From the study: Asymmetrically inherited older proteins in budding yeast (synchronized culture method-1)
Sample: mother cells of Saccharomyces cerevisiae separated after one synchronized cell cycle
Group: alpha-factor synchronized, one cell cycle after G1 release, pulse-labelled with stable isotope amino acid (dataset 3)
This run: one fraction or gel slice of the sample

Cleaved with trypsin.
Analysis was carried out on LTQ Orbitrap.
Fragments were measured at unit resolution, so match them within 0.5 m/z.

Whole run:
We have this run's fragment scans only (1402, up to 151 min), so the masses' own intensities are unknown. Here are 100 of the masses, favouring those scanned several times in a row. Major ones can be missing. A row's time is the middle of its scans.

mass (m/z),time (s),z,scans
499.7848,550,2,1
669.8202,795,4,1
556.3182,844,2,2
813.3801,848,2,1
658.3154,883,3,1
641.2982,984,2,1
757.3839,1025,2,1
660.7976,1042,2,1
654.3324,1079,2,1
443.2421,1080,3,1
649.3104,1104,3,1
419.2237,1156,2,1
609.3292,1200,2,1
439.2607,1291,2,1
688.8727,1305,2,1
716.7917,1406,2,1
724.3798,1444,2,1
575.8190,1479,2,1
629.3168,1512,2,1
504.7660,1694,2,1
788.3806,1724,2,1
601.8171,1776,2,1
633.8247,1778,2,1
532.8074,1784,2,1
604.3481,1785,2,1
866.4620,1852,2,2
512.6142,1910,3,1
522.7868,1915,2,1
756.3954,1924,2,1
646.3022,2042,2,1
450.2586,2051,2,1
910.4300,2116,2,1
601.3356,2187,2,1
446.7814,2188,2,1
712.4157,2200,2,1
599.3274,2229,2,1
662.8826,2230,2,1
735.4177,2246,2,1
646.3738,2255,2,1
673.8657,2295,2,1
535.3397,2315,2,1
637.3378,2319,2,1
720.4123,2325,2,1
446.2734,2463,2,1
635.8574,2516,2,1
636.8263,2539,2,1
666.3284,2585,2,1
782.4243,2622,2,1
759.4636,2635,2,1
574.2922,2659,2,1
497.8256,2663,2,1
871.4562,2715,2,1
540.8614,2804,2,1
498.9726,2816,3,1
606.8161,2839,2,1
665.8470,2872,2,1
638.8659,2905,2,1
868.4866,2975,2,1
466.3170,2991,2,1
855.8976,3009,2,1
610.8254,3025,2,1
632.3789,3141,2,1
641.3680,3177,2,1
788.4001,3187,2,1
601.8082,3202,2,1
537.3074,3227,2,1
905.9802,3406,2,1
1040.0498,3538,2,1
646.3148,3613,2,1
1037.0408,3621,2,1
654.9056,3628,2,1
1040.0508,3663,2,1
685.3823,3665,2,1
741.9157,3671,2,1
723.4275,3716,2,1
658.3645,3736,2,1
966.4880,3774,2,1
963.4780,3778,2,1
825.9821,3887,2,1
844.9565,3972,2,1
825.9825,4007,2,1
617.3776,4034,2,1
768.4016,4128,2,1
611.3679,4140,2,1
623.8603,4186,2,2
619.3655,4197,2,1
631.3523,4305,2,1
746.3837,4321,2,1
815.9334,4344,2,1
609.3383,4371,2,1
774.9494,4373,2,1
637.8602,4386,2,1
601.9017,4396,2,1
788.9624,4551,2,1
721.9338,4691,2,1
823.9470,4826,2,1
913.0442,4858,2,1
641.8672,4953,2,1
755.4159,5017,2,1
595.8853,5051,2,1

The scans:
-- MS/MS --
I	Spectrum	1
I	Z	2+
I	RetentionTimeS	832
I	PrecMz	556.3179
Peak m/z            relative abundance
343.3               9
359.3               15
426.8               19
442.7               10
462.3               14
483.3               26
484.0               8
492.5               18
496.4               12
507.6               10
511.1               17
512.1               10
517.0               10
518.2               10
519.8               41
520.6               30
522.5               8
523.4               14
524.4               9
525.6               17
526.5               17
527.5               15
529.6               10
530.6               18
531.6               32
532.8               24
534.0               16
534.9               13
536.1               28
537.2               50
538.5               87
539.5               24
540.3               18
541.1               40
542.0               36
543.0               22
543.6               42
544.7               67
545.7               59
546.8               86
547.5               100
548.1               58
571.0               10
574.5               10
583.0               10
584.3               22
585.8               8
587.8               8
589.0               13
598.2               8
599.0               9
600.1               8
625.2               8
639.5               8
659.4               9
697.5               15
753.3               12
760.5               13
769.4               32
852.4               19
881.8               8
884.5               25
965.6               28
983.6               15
Ions assigned: b3 (343.3), y3 (359.3), y7(2+) (442.7), b4-H2O (462.3), y8(2+) (492.5), prec-H2O(2+) (547.5), prec-NH3(2+) (548.1), b6 (753.3), y6 (769.4), b7 (852.4), y7 (884.5), b8 (965.6), y8 (983.6)
Sequences that fit: {"KVDHC[Carbamidomethyl]IVIK": "fairly high"}

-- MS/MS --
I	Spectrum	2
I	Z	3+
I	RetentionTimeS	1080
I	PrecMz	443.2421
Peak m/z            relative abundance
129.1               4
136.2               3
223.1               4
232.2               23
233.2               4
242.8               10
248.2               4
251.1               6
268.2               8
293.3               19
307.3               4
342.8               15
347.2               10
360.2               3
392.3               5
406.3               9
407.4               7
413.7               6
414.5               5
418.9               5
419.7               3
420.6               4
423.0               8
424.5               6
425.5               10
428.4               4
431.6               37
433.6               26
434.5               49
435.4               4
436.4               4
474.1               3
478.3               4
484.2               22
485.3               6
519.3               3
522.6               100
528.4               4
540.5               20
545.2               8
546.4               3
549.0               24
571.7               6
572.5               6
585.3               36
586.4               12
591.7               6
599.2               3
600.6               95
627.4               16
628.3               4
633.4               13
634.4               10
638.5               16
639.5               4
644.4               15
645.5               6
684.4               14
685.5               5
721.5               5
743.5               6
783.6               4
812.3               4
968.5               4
Ions assigned: imm Y (136.2), y2 (232.2), y4(2+) (242.8), b3-NH3 (268.2), y5(2+) (293.3), y6(2+) (342.8), y3 (347.2), y7(2+) (392.3), y4 (484.2), y4+i (485.3), y9(2+) (522.6), b5-NH3 (528.4), b10(2+) (549.0), y10(2+) (571.7), y5 (585.3), y5+i (586.4), y11(2+) (600.6), b6 (644.4), b6+i (645.5), y6 (684.4), y6+i (685.5), b7 (743.5)
Sequences that fit: {"KGVPYVVTHDGR": "high"}

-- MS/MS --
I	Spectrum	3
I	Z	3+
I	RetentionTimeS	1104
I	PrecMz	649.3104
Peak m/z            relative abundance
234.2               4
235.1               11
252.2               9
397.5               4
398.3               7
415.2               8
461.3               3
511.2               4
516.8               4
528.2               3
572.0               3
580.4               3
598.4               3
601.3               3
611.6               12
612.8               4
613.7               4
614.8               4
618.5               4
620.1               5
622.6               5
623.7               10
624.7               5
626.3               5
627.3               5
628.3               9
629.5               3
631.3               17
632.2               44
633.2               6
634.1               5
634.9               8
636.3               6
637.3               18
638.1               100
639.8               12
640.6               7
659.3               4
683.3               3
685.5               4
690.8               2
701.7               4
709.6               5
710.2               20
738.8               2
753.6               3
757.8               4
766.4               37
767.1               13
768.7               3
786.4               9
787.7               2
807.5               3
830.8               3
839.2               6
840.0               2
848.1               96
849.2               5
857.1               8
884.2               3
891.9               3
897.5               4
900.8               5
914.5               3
Ions assigned: b2-NH3 (235.1), b2 (252.2), b3 (415.2), y4 (461.3), b4 (528.2), y5 (598.4), y16(3+) (611.6), y11(2+) (623.7), b11(2+) (631.3), y6 (685.5), y13(2+) (710.2), y14(2+) (766.4), y7 (786.4), y15(2+) (848.1), y8 (914.5)
Sequences that fit: {"NHYITASNMQTSHQVSK": "high"}

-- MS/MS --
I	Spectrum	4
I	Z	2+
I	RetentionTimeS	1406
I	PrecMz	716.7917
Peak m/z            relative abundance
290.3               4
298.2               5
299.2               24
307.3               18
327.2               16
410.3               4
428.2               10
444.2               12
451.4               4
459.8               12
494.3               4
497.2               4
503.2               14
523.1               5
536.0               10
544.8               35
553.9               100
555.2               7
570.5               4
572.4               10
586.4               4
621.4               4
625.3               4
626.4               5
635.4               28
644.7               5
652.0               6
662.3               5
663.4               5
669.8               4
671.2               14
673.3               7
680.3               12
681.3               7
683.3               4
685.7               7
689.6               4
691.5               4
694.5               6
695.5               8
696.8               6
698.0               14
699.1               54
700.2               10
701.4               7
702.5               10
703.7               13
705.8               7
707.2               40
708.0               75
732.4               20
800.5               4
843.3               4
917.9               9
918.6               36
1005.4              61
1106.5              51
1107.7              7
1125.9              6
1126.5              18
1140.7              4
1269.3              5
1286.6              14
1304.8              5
Ions assigned: y2-NH3 (290.3), a2 (299.2), y2 (307.3), b2 (327.2), b3-H2O (410.3), b3 (428.2), y3 (444.2), y6(2+) (459.8), b4-H2O (497.2), y7(2+) (503.2), y8-H2O(2+) (544.8), y8(2+) (553.9), y4 (572.4), y9(2+) (635.4), b5-H2O (683.3), b5 (701.4), prec-H2O(2+) (708.0), y5 (732.4), b6-H2O (843.3), y6 (918.6), y7 (1005.4), y8 (1106.5), y8+i (1107.7), b8 (1126.5), b9 (1286.6)
Sequences that fit: {"YYTSWC[Carbamidomethyl]QHC[Carbamidomethyl]K": "high"}

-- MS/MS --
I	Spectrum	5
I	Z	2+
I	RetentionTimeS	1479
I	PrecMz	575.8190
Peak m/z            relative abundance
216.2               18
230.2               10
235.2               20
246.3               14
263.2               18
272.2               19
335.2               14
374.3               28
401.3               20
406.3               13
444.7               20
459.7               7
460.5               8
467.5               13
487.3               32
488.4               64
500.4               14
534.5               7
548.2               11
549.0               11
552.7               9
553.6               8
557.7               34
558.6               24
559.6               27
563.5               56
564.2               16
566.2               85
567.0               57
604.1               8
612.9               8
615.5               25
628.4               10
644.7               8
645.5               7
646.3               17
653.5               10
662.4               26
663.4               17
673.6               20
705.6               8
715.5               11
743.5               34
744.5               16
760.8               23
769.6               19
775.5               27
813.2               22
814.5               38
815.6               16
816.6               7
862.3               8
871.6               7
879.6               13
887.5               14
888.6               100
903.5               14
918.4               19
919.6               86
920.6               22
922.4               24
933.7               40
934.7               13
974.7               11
Ions assigned: b2 (263.2), b4-H2O (460.5), y4 (488.4), y5 (559.6), y6 (673.6), b7-NH3 (743.5), b7-NH3+i (744.5), y8-NH3 (871.6), y8 (888.6)
Sequences that fit: {"YVSQNAPLPR[Label:13C(6)]": "high"}

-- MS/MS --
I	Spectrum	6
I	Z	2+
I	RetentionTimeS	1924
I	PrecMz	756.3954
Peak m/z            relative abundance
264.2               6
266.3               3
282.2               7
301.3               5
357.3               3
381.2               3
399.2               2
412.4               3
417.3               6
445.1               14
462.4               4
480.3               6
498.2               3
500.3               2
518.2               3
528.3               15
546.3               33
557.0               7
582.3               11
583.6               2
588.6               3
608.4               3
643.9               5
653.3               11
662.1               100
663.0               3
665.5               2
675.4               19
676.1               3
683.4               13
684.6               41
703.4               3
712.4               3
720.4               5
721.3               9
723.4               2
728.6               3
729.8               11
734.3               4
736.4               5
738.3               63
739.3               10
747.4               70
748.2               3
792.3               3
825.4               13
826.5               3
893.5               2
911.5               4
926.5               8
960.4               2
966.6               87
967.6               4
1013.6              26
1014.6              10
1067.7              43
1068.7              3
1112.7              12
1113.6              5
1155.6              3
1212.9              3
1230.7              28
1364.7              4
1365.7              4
Ions assigned: b3-H2O (264.2), b3 (282.2), y3 (357.3), a4 (417.3), b4 (445.1), a5 (518.2), b5-H2O (528.3), b5 (546.3), y13-H2O(2+) (675.4), b14(2+) (683.4), y13(2+) (684.6), b7-H2O (738.3), b7-H2O+i (739.3), prec-H2O(2+) (747.4), a8 (825.4), y10 (966.6), y10+i (967.6), y11 (1067.7), b12 (1155.6), y12 (1230.7), b14 (1365.7)
Sequences that fit: {"SGHYTPIPAGSSPLK": "high"}

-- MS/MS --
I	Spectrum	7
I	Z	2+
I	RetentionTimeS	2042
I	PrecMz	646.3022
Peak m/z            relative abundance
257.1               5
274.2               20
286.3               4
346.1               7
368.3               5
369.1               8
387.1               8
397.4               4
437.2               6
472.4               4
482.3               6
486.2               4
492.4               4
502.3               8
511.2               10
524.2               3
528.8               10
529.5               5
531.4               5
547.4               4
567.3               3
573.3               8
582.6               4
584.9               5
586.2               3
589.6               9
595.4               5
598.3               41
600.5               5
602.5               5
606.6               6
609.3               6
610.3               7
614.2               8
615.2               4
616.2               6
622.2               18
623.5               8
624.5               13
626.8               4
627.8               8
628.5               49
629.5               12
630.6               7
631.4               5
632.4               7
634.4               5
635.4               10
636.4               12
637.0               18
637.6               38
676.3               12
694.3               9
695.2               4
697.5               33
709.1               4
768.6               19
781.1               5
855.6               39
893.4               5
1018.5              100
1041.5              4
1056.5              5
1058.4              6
Ions assigned: b2 (274.2), b3 (437.2), y4 (511.2), b4 (524.2), a5 (567.3), b5 (595.4), y5 (598.3), prec-H2O(2+) (637.6), b6-H2O (676.3), b6 (694.3), b6+i (695.2), y6 (697.5), y7 (768.6), y8 (855.6), y9 (1018.5), b9-NH3 (1041.5), b9 (1058.4)
Sequences that fit: {"LC[Carbamidomethyl]YSAVSNYSK": "high"}

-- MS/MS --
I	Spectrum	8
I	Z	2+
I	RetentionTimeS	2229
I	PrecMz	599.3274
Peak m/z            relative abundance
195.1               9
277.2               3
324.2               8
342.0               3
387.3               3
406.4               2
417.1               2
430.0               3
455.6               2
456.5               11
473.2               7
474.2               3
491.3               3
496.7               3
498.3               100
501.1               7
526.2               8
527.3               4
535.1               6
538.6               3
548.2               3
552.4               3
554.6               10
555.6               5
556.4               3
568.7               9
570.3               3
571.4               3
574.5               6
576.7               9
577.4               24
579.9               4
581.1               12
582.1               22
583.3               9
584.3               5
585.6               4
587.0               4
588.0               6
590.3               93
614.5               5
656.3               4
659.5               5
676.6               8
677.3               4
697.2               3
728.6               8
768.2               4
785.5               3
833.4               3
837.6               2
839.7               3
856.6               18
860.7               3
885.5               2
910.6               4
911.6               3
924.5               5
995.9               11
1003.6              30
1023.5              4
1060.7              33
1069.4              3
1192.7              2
Ions assigned: b2 (195.1), b3-H2O (324.2), y3 (387.3), b5 (584.3), prec-H2O(2+) (590.3), y5 (614.5), y6 (728.6), y7 (856.6), b8 (910.6), b8+i (911.6), y8 (1003.6), b9 (1023.5), y9 (1060.7)
Sequences that fit: {"HGFQNINVLR": "high"}

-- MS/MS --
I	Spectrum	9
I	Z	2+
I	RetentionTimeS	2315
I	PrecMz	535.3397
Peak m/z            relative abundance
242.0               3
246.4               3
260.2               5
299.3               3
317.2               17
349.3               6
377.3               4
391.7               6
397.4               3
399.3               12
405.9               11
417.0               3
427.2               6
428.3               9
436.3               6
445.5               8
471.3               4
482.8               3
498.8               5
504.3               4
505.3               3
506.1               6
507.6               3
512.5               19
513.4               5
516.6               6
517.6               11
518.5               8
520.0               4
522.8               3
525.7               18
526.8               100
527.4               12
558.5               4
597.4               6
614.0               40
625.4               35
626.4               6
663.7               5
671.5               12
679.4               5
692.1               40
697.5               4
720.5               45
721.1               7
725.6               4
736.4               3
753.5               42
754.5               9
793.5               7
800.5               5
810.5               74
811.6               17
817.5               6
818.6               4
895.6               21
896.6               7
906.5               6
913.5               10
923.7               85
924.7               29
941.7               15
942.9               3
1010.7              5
Ions assigned: y2 (260.2), y3-H2O (299.3), y3 (317.2), b3 (399.3), b7(2+) (405.9), y4-NH3 (428.3), y4 (445.5), b4 (512.5), b4+i (513.4), prec-H2O(2+) (526.8), y5 (558.5), b5 (625.4), b5+i (626.4), y6 (671.5), b6-NH3 (736.4), b6 (753.5), b6+i (754.5), b7-NH3 (793.5), y7 (800.5), b7 (810.5), b7+i (811.6), y8-H2O or a8 (895.6), b8-NH3 (906.5), y8 (913.5), b8 (923.7), b8+i (924.7)
Sequences that fit: {"RIEIIQGLK": "high"}

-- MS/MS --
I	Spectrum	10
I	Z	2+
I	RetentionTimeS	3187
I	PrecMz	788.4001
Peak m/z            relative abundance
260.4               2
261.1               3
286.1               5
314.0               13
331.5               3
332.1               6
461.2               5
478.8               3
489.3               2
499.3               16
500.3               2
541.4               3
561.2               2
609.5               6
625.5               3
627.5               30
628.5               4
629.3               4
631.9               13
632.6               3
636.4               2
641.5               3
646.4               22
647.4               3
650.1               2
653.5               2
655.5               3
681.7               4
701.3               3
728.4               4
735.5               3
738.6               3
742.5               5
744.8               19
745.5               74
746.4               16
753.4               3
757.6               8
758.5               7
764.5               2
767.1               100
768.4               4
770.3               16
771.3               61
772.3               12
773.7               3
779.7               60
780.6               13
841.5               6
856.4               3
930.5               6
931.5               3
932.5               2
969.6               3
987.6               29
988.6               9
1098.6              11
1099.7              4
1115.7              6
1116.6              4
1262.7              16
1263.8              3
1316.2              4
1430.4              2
Ions assigned: y3-NH3 (314.0), a5 (561.2), y7 (757.6), prec-H2O(2+) (779.7), y9-H2O (969.6), y9 (987.6), y9+i (988.6)
Sequences that fit: {"DDMKVDDAIELALK": "low", "SSSAKQNQVSMPPSK": "very low", "DDMVKDDAIELALK": "very low"}

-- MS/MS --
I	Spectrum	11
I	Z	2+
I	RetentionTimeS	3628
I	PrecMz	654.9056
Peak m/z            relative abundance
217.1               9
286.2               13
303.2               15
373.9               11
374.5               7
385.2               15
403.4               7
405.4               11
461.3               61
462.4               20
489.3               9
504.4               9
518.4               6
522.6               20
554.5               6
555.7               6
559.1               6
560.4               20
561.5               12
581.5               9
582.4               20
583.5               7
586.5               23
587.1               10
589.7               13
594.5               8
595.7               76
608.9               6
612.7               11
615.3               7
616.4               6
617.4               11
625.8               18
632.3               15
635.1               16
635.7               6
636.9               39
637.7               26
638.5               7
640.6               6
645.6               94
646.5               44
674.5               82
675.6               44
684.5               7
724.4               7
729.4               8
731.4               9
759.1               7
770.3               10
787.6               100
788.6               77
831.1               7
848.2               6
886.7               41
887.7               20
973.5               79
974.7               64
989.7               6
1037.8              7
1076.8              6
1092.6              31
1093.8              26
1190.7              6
Ions assigned: y4-H2O (504.4), y4 (522.6), y5-H2O (617.4), prec-H2O(2+) (645.6), b5 (674.5), b5+i (675.6), y6-NH3 (731.4), b6 (787.6)
Sequences that fit: {"RIKYLILDFK": "medium"}

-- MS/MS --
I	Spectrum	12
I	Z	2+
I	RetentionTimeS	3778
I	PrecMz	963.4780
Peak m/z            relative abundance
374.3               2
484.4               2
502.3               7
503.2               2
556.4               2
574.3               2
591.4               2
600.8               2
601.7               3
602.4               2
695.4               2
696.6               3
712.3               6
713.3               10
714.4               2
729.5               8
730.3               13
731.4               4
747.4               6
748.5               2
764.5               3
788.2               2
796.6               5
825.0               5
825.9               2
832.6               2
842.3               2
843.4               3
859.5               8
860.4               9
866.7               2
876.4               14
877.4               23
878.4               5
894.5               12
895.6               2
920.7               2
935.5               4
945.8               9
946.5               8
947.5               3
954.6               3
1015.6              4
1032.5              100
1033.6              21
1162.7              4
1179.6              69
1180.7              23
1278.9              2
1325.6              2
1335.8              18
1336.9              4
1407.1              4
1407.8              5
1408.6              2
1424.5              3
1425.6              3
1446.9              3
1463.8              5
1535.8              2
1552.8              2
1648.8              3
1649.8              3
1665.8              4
Ions assigned: y3 (374.3), y4-H2O (484.4), y4 (502.3), y4+i (503.2), b5-NH3 (574.3), b5 (591.4), b7-H2O (729.5), b7-NH3 (730.3), b7-NH3+i (731.4), y6 (764.5), y14(2+) (796.6), y15(2+) (825.0), y7-H2O (860.4), b8-H2O (876.4), b8-NH3 (877.4), b8 (894.5), b8+i (895.6), y8 (935.5), prec-H2O(2+) (954.6), y9 (1032.5), y9+i (1033.6), y10 (1179.6), y10+i (1180.7), b12 (1325.6), y12 (1335.8), y12+i (1336.9), b13-NH3 (1407.8), b13-NH3+i (1408.6), b13 (1424.5), b13+i (1425.6), y13 (1463.8), b14-NH3 (1535.8), b14 (1552.8), b15 (1665.8)
Sequences that fit: {"YNGQQGVFPGNYVQLNK": "high"}

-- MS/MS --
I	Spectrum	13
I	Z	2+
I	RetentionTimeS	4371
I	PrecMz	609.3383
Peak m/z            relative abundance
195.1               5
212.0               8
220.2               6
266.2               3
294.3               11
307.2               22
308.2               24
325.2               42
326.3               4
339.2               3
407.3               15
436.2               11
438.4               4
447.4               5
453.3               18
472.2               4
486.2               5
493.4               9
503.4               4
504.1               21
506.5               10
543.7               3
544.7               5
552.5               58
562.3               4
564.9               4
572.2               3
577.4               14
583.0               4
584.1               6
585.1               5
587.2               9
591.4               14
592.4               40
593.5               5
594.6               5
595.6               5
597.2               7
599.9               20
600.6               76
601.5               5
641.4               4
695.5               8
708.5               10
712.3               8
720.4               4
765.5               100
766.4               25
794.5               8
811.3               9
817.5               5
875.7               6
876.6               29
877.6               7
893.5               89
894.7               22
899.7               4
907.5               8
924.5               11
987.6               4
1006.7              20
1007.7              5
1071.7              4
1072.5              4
Ions assigned: b2-NH3 (195.1), b2 (212.0), y2 (294.3), b3-H2O (307.2), b3-NH3 (308.2), b3 (325.2), y3 (407.3), b4-NH3 (436.2), y8(2+) (447.4), b4 (453.3), b5-NH3 (493.4), y9(2+) (504.1), y4 (506.5), y10(2+) (552.5), y5 (577.4), prec-H2O(2+) (600.6), b6 (641.4), b7-NH3 (695.5), y6 (708.5), b7 (712.3), y7 (765.5), y7+i (766.4), b8-NH3 (794.5), y8-NH3 (876.6), y8-NH3+i (877.6), y8 (893.5), y8+i (894.7), b9-NH3 (907.5), b9 (924.5), y9 (1006.7), y9+i (1007.7), b10 (1071.7)
Sequences that fit: {"NPIQGMAVIFK": "high"}

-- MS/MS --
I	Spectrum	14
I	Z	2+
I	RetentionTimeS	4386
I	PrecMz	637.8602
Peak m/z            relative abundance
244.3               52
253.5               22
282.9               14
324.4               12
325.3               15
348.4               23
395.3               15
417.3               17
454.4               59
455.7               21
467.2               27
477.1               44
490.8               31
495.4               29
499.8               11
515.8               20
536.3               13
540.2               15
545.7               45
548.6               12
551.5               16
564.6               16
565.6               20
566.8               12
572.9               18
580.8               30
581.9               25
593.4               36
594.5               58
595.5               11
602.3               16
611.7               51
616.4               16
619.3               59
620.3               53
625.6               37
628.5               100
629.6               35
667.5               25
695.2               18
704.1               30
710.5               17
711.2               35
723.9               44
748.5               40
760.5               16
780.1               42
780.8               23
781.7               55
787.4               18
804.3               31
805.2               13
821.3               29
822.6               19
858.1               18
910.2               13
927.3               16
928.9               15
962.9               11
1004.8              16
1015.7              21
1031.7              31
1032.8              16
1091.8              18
Ions assigned: y2 (244.3), b3 (348.4), y4 (454.4), a4 (467.2), b4 (495.4), y10(2+) (594.5), y6 (667.5), y7 (780.8), b7 (821.3), b9 (1031.7), b9+i (1032.8)
Sequences that fit: {"SPYFINVPIPK": "high"}

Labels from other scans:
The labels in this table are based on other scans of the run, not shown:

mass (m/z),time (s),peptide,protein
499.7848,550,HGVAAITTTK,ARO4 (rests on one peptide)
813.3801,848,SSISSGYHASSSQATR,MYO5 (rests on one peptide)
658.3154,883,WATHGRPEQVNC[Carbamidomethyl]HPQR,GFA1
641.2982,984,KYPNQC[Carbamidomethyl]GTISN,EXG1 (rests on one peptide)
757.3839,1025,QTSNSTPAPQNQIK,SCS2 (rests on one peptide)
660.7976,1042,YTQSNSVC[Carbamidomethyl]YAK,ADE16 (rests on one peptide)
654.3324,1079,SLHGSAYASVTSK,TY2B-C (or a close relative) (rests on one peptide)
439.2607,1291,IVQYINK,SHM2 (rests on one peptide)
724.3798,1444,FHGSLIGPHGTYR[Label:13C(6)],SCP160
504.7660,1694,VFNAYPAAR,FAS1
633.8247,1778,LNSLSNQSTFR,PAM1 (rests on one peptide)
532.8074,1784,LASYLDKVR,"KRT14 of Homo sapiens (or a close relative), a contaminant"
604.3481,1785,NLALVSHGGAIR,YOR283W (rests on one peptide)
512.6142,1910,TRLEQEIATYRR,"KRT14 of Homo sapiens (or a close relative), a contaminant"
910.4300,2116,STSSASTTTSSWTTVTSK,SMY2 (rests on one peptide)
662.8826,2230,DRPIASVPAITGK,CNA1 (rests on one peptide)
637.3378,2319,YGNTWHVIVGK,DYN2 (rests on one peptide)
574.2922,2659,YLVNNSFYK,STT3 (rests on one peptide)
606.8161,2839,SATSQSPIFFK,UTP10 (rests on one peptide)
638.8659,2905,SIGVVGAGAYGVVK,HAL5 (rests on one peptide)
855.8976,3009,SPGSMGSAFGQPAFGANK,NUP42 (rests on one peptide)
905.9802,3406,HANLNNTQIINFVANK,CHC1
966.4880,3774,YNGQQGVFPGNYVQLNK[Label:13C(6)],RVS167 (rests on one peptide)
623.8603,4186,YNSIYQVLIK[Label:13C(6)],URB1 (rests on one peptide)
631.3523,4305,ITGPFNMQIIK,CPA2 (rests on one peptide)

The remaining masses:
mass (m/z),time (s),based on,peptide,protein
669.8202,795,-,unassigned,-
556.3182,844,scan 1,KVDHC[Carbamidomethyl]IVIK,INO1
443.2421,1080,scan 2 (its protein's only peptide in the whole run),KGVPYVVTHDGR,RPS4B (rests on one peptide)
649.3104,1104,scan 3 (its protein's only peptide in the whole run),NHYITASNMQTSHQVSK,FRK1 (rests on one peptide)
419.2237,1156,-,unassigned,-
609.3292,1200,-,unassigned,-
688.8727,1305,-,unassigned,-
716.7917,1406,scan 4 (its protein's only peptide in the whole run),YYTSWC[Carbamidomethyl]QHC[Carbamidomethyl]K,MPD2 (rests on one peptide)
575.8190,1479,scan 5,YVSQNAPLPR[Label:13C(6)],KEL3
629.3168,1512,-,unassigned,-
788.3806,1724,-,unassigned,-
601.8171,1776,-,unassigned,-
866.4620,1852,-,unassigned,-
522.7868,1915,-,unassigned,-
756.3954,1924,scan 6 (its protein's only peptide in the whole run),SGHYTPIPAGSSPLK,CBF5 (rests on one peptide)
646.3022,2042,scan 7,LC[Carbamidomethyl]YSAVSNYSK,CHC1
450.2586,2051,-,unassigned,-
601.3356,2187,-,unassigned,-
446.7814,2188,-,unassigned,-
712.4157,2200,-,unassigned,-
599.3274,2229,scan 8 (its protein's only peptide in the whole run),HGFQNINVLR,TRM8 (rests on one peptide)
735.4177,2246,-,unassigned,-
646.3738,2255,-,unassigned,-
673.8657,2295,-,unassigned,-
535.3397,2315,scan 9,RIEIIQGLK,GFA1
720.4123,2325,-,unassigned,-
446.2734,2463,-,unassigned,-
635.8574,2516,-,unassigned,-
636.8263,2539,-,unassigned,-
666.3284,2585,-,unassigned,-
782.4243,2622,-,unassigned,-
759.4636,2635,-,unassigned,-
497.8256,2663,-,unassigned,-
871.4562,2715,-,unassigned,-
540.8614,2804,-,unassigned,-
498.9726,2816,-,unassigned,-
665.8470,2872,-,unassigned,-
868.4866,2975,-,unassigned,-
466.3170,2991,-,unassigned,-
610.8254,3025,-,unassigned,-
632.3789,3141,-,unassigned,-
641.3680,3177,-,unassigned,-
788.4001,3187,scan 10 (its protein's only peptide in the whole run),DDMKVDDAIELALK (only a guess),"PRE9, if the peptide is right (rests on one peptide)"
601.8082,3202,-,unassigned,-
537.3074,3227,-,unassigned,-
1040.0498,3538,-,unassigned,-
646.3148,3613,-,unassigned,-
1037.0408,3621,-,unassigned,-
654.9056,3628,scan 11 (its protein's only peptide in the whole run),RIKYLILDFK (uncertain),"VSB1, if the peptide is right (rests on one peptide)"
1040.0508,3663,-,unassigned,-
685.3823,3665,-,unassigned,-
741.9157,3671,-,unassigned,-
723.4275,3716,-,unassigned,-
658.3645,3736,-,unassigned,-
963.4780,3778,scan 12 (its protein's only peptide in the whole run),YNGQQGVFPGNYVQLNK,RVS167 (rests on one peptide)
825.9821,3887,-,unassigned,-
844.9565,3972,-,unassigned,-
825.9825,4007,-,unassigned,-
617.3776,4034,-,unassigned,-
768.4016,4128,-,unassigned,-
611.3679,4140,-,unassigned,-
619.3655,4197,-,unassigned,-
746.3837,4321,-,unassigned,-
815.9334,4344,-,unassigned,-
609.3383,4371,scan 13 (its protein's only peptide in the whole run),NPIQGMAVIFK,OAC1 (rests on one peptide)
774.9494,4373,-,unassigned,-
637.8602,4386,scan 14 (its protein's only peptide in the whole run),SPYFINVPIPK,ASK10 (rests on one peptide)
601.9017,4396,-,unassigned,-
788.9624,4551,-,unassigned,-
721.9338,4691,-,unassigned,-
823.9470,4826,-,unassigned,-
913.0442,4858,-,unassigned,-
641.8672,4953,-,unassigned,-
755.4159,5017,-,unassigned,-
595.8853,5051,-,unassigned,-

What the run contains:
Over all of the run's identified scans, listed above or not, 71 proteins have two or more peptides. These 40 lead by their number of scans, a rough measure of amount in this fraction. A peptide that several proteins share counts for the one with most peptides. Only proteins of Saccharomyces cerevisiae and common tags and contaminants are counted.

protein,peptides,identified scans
"Pyruvate decarboxylase isozyme 1 (PDC1, P06169)",4,84
"Glyceraldehyde-3-phosphate dehydrogenase 3 (TDH3, P00359) (or a close relative)",2,56
"Phosphoglycerate mutase 1 (GPM1, P00950)",2,39
"Pyruvate kinase 1 (CDC19, P00549)",3,36
"Alcohol dehydrogenase 1 (ADH1, P00330)",2,36
"Fructose-bisphosphate aldolase (FBA1, P14540)",3,30
"Elongation factor 1-alpha (TEF1, P02994)",3,24
"Large ribosomal subunit protein eL8A (RPL8A, P17076)",3,19
"Triosephosphate isomerase (TPI1, P00942)",2,17
"Small ribosomal subunit protein uS2B (RPS0B, P46654) (or a close relative)",2,10
"Fatty acid synthase subunit beta (FAS1, P07149)",6,8
"Threonine synthase (THR4, P16120)",2,6
"Polyadenylate-binding protein, cytoplasmic and nuclear (PAB1, P04147)",5,5
"Keratin, type II cytoskeletal 1 (KRT1, P04264, Homo sapiens), a common contaminant",3,5
"Non-selective voltage-gated ion channel 1 (POR1, P04840)",2,5
"Isoleucine--tRNA ligase, cytoplasmic (ILS1, P09436)",3,4
"Cell division control protein 48 (CDC48, P25694)",3,4
"ATP-dependent RNA helicase SUB2 (SUB2, Q07478)",2,4
"Elongation factor 3A (YEF3, P16521)",2,4
"Peptidyl-prolyl cis-trans isomerase (CPR1, P14832)",2,4
"Large ribosomal subunit protein uL30A (RPL7A, P05737) (or a close relative)",2,4
"Magnesium-activated aldehyde dehydrogenase, cytosolic (ALD6, P54115)",2,4
"Acetyl-CoA carboxylase (ACC1, Q00955)",3,3
"Aspartate-semialdehyde dehydrogenase (HOM2, P13663)",3,3
"Nucleoporin NSP1 (NSP1, P14907)",3,3
"Bifunctional purine biosynthesis protein ADE17 (ADE17, P38009)",3,3
"5-methyltetrahydropteroyltriglutamate--homocysteine methyltransferase (MET6, P05694)",3,3
"Multifunctional protein URA2 (URA2, P07259)",3,3
"Large ribosomal subunit protein eL21A (RPL21A, Q02753)",3,3
"Small ribosomal subunit protein uS7 (RPS5, P26783)",3,3
"Keratin, type I cytoskeletal 14 (KRT14, P02533, Homo sapiens), a common contaminant",3,3
"Large ribosomal subunit protein uL4A (RPL4A, P10664) (or a close relative)",2,3
"Pentafunctional AROM polypeptide (ARO1, P08566)",2,3
"Anthranilate synthase component 1 (TRP2, P00899)",2,3
"Eukaryotic translation initiation factor 3 subunit B (PRT1, P06103)",2,3
"Inositol-3-phosphate synthase (INO1, P11986)",2,3
"Small ribosomal subunit protein eS17B (RPS17B, P14127) (or a close relative)",2,3
"Glycerol-3-phosphate dehydrogenase [NAD(+)] 1 (GPD1, Q00055)",2,3
"Branched-chain-amino-acid aminotransferase, mitochondrial (BAT1, P38891)",2,3
"Keratin, type I cytoskeletal 9 (KRT9, P35527, Homo sapiens), a common contaminant",2,3